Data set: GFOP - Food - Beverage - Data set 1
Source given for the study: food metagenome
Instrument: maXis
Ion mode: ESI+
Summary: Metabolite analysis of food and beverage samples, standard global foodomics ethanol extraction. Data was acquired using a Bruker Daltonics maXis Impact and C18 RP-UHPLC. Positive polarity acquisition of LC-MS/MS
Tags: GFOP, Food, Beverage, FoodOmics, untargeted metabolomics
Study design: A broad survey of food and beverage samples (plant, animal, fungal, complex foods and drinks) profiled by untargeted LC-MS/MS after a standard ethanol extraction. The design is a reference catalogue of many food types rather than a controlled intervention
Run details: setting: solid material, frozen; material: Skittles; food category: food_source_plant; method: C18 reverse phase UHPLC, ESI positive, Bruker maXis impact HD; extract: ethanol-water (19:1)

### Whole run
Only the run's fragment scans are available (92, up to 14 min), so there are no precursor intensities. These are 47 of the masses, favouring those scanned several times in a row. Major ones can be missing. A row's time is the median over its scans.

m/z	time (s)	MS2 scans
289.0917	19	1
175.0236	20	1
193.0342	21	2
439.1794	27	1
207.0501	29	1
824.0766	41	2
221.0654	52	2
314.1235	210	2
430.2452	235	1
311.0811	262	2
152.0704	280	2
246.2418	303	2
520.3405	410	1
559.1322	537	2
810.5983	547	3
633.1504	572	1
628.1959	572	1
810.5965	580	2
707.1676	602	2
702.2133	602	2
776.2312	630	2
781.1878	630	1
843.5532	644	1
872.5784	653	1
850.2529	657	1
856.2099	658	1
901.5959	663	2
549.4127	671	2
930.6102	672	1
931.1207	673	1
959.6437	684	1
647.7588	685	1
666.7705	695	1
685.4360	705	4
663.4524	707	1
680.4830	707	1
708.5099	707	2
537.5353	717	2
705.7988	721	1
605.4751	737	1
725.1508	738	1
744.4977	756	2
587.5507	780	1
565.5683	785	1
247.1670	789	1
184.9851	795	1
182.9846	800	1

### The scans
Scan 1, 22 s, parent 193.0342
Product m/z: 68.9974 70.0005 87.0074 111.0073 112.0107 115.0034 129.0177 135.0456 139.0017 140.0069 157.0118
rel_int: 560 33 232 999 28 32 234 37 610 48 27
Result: C6H8O7, seen as [M+H]+. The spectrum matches Citric acid, O=C(O)CC(O)(CC(=O)O)C(=O)O (MSI level 2).
Peaks:
  129.0177 C5H5O4+
  115.0034 C4H3O4+
  111.0073 C5H3O3+
  87.0074 C3H3O3+
  68.9974 C3HO2+

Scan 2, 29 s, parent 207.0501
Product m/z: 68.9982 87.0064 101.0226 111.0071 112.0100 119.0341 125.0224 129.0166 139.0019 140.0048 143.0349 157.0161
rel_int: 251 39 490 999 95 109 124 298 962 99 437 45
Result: Likely formula C7H10O7 ([M+H]+, ion C7H11O7+). Confidence 1.00. Likely class: Carboxylic acids and derivatives.
Peaks:
  125.0224 C6H5O3+
  119.0341 C4H7O4+
  111.0071 C5H3O3+
  101.0226 C4H5O3+
Chance of each structure for C7H10O7 [M+H]+:
  2-hydroxy-2-(2-methoxy-2-oxoethyl)butanedioic acid, COC(=O)CC(O)(CC(=O)O)C(=O)O: 0.37
  3-Hydroxy-3-(methoxycarbonyl)pentanedioic acid, COC(=O)C(O)(CC(=O)O)CC(=O)O: 0.06
  something else: 0.57

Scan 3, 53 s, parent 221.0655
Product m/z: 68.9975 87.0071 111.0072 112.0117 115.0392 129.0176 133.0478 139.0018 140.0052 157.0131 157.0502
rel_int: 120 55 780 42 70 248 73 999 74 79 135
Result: Likely formula C8H12O7 ([M+H]+, ion C8H13O7+). Confidence 1.00.
Peaks:
  157.0502 C7H9O4+
  157.0131 C6H5O5+
  129.0176 C5H5O4+
  115.0392 C5H7O3+
  111.0072 C5H3O3+
  87.0071 C3H3O3+
  68.9975 C3HO2+
Chance of each structure for C8H12O7 [M+H]+:
  2-(2-ethoxy-2-oxoethyl)-2-hydroxybutanedioic acid, CCOC(=O)CC(O)(CC(=O)O)C(=O)O: 0.40
  Citronensauredimethylester, COC(=O)CC(O)(CC(=O)OC)C(=O)O: 0.04
  3-ethoxycarbonyl-3-hydroxypentanedioic acid, CCOC(=O)C(O)(CC(=O)O)CC(=O)O: 0.03
  something else: 0.53

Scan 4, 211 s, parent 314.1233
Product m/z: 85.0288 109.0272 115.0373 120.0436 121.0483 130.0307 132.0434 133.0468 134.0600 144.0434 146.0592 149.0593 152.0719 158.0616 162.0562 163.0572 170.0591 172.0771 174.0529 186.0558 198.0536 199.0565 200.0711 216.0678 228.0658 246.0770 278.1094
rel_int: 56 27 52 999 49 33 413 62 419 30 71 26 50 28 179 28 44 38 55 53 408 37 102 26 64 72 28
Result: Likely formula C14H19NO7 ([M+H]+, ion C14H20NO7+). Confidence 0.99. Likely class: Benzene and substituted derivatives.
Peaks:
  246.0770 C13H12NO4+
  228.0658 C13H10NO3+
  200.0711 C12H10NO2+
  198.0536 C12H8NO2+
  186.0558 C11H8NO2+
  170.0591 C11H8NO+
  146.0592 C9H8NO+
  134.0600 C8H8NO+
  132.0434 C8H6NO+
  120.0436 C7H6NO+
  85.0288 C4H5O2+
Chance of each structure for C14H19NO7 [M+H]+:
  COC(=O)c1ccccc1NC1OC(CO)C(O)C(O)C1O (in silico): 0.13
  Anthranoside B, COC1(CNc2ccccc2C(=O)O)OC(CO)C(O)C1O: 0.07
  something else: 0.80

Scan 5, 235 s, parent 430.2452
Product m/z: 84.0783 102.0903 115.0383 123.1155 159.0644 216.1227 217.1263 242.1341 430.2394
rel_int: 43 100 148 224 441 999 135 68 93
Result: [M+H]+ of C21H35NO8, probably COC(=O)CCC(=O)OCCN1C(C)(C)CC(OC(=O)CCC(=O)OC)CC1(C)C. Confidence 0.78.
Peaks:
  430.2394 precursor
  216.1227 C10H18NO4+
  159.0644 C7H11O4+ (piece *CCOC(=O)CCC(=O)OC)
  123.1155 C9H15+
  115.0383 C5H7O3+ (piece *C(=O)CCC(=O)OC)
  102.0903 C5H12NO+
Chance of each structure for C21H35NO8 [M+H]+:
  COC(=O)CCC(=O)OCCN1C(C)(C)CC(OC(=O)CCC(=O)OC)CC1(C)C: 0.78
  something else: 0.22

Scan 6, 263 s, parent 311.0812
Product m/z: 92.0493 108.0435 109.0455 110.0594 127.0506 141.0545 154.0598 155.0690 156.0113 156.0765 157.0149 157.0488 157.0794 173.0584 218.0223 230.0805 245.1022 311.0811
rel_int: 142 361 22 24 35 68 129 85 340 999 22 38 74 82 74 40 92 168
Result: [M+H]+ of C12H14N4O4S, probably Sulfadimethoxine, COc1cc(NS(=O)(=O)c2ccc(N)cc2)nc(OC)n1. Confidence 0.79. Likely class: Benzene and substituted derivatives.
Peaks:
  311.0811 precursor
  245.1022 C12H13N4O2+
  218.0223 C6H8N3O4S+ (piece *S(=O)(=O)Nc1cc(OC)nc(OC)n1)
  156.0765 C6H10N3O2+ (piece *Nc1cc(OC)nc(OC)n1)
  156.0113 C6H6NO2S+ (piece *S(=O)(=O)c1ccc(N)cc1)
  154.0598 C6H8N3O2+ (piece *Nc1cc(OC)nc(OC)n1)
  141.0545 C7H9O3+
  108.0435 C6H6NO+
  92.0493 C6H6N+ (piece *c1ccc(N)cc1)
Chance of each structure for C12H14N4O4S [M+H]+:
  Sulfadimethoxine, COc1cc(NS(=O)(=O)c2ccc(N)cc2)nc(OC)n1: 0.79
  sulphamoprine, COc1cc(OC)nc(NS(=O)(=O)c2ccc(N)cc2)n1: 0.09
  Sulfadoxine, COc1ncnc(NS(=O)(=O)c2ccc(N)cc2)c1OC: 0.05
  something else: 0.07

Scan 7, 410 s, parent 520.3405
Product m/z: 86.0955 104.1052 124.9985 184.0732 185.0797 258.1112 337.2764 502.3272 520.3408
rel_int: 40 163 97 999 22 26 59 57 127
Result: Likely formula C26H50NO7P ([M+H]+, ion C26H51NO7P+). Confidence 0.98.
Peaks:
  520.3408 precursor
  502.3272 C26H49NO6P+
  184.0732 C5H15NO4P+
  124.9985 C2H6O4P+
  86.0955 C5H12N+

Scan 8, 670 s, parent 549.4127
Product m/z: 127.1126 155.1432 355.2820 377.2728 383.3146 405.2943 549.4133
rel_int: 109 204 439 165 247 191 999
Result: Likely formula C31H58O6 ([M+Na]+, ion C31H58NaO6+). Confidence 0.98.
Peaks:
  549.4133 precursor
  405.2943 C23H42NaO4+
  155.1432 C10H19O+

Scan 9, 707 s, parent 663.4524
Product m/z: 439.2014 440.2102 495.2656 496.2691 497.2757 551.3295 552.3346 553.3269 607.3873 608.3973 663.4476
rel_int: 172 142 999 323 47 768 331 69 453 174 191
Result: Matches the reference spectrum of Tris(2,4-di-tert-butylphenyl)phosphate. Formula C42H63O4P, ion [M+H]+, structure CC(C)(C)c1cc(C(C)(C)C)ccc1OP(=O)(Oc1ccc(C(C)(C)C)cc1C(C)(C)C)Oc1ccc(C(C)(C)C)cc1C(C)(C)C.
Peaks:
  663.4476 precursor
  608.3973 C38H57O4P+•
  607.3873 C38H56O4P+
  551.3295 C34H48O4P+
  495.2656 C30H40O4P+
  440.2102 C26H33O4P+•
  439.2014 C26H32O4P+

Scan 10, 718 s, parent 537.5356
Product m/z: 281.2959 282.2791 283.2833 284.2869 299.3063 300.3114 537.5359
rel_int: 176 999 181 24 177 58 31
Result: [M+H]+ of C34H68N2O2; a weak lead is N-[2-(hexadecanoylamino)ethyl]hexadecanamide, CCCCCCCCCCCCCCCC(=O)NCCNC(=O)CCCCCCCCCCCCCCC or something close to it. Confidence 0.68.
Peaks:
  537.5359 precursor
  299.3063 C18H39N2O+
  282.2791 C18H36NO+
  281.2959 C18H37N2+

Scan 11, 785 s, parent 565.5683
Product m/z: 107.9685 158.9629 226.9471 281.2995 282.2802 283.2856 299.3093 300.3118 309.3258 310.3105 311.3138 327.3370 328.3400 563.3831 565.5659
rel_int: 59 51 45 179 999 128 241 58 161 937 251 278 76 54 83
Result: [M+H]+ of C36H72N2O2; a weak lead is N-[2-(hexadecanoylamino)ethyl]octadecanamide, CCCCCCCCCCCCCCCCCC(=O)NCCNC(=O)CCCCCCCCCCCCCCC or something close to it. Confidence 0.64.
Peaks:
  565.5659 precursor
  327.3370 C20H43N2O+
  310.3105 C20H40NO+
  309.3258 C20H41N2+
  282.2802 C18H36NO+

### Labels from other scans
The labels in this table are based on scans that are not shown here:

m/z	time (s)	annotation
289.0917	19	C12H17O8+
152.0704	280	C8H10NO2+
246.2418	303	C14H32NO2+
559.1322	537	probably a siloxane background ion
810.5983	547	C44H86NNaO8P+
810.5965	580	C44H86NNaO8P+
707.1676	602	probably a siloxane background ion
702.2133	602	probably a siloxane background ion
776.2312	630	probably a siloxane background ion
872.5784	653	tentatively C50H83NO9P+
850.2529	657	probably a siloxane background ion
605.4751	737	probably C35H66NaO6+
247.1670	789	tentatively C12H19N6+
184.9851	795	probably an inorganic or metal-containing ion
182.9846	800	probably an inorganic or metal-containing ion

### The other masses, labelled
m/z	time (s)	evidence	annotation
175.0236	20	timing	probably [M+H-H2O]+ of the molecule that gives 193.0342 (putatively Citric acid)
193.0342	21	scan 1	putatively Citric acid, C6H8O7 [M+H]+
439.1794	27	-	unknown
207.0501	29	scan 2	probably C7H10O7 [M+H]+
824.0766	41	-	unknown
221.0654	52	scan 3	probably C8H12O7 [M+H]+
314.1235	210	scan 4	probably C14H19NO7 [M+H]+
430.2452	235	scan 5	likely COC(=O)CCC(=O)OCCN1C(C)(C)CC(OC(=O)CCC(=O)OC)CC1(C)C, C21H35NO8 [M+H]+, usually a lab contaminant
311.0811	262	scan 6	likely Sulfadimethoxine, C12H14N4O4S [M+H]+, often an added standard
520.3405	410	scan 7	probably C26H50NO7P [M+H]+
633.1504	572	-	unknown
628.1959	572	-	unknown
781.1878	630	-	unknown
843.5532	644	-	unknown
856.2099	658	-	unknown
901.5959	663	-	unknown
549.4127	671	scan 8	probably C31H58O6 [M+Na]+
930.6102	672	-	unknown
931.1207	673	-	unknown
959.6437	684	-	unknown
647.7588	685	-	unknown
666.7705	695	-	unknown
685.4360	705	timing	probably [M+Na]+ of the molecule that gives 663.4524 (putatively Tris(2,4-di-tert-butylphenyl)phosphate), usually a lab contaminant
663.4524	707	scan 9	putatively Tris(2,4-di-tert-butylphenyl)phosphate, C42H63O4P [M+H]+, usually a lab contaminant
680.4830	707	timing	probably [M+NH4]+ of the molecule that gives 663.4524 (putatively Tris(2,4-di-tert-butylphenyl)phosphate), usually a lab contaminant
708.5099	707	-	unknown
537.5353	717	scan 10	tentatively N-[2-(hexadecanoylamino)ethyl]hexadecanamide or an isomer, C34H68N2O2 [M+H]+, usually a lab contaminant
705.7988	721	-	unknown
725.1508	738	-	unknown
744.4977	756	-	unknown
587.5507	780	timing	probably [M+Na]+ of the molecule that gives 565.5683 (tentatively N-[2-(hexadecanoylamino)ethyl]octadecanamide or an isomer), usually a lab contaminant
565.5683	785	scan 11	tentatively N-[2-(hexadecanoylamino)ethyl]octadecanamide or an isomer, C36H72N2O2 [M+H]+, usually a lab contaminant

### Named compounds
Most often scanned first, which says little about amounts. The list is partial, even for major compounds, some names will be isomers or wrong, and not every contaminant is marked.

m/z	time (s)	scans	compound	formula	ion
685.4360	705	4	putatively Tris(2,4-di-tert-butylphenyl)phosphate, usually a lab contaminant	C42H63O4P	probably [M+Na]+
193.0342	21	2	putatively Citric acid	C6H8O7	[M+H]+
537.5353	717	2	tentatively N-[2-(hexadecanoylamino)ethyl]hexadecanamide or an isomer, usually a lab contaminant	C34H68N2O2	[M+H]+
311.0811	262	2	likely Sulfadimethoxine, often an added standard	C12H14N4O4S	[M+H]+
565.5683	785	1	tentatively N-[2-(hexadecanoylamino)ethyl]octadecanamide or an isomer, usually a lab contaminant	C36H72N2O2	[M+H]+
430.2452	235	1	likely COC(=O)CCC(=O)OCCN1C(C)(C)CC(OC(=O)CCC(=O)OC)CC1(C)C, usually a lab contaminant	C21H35NO8	[M+H]+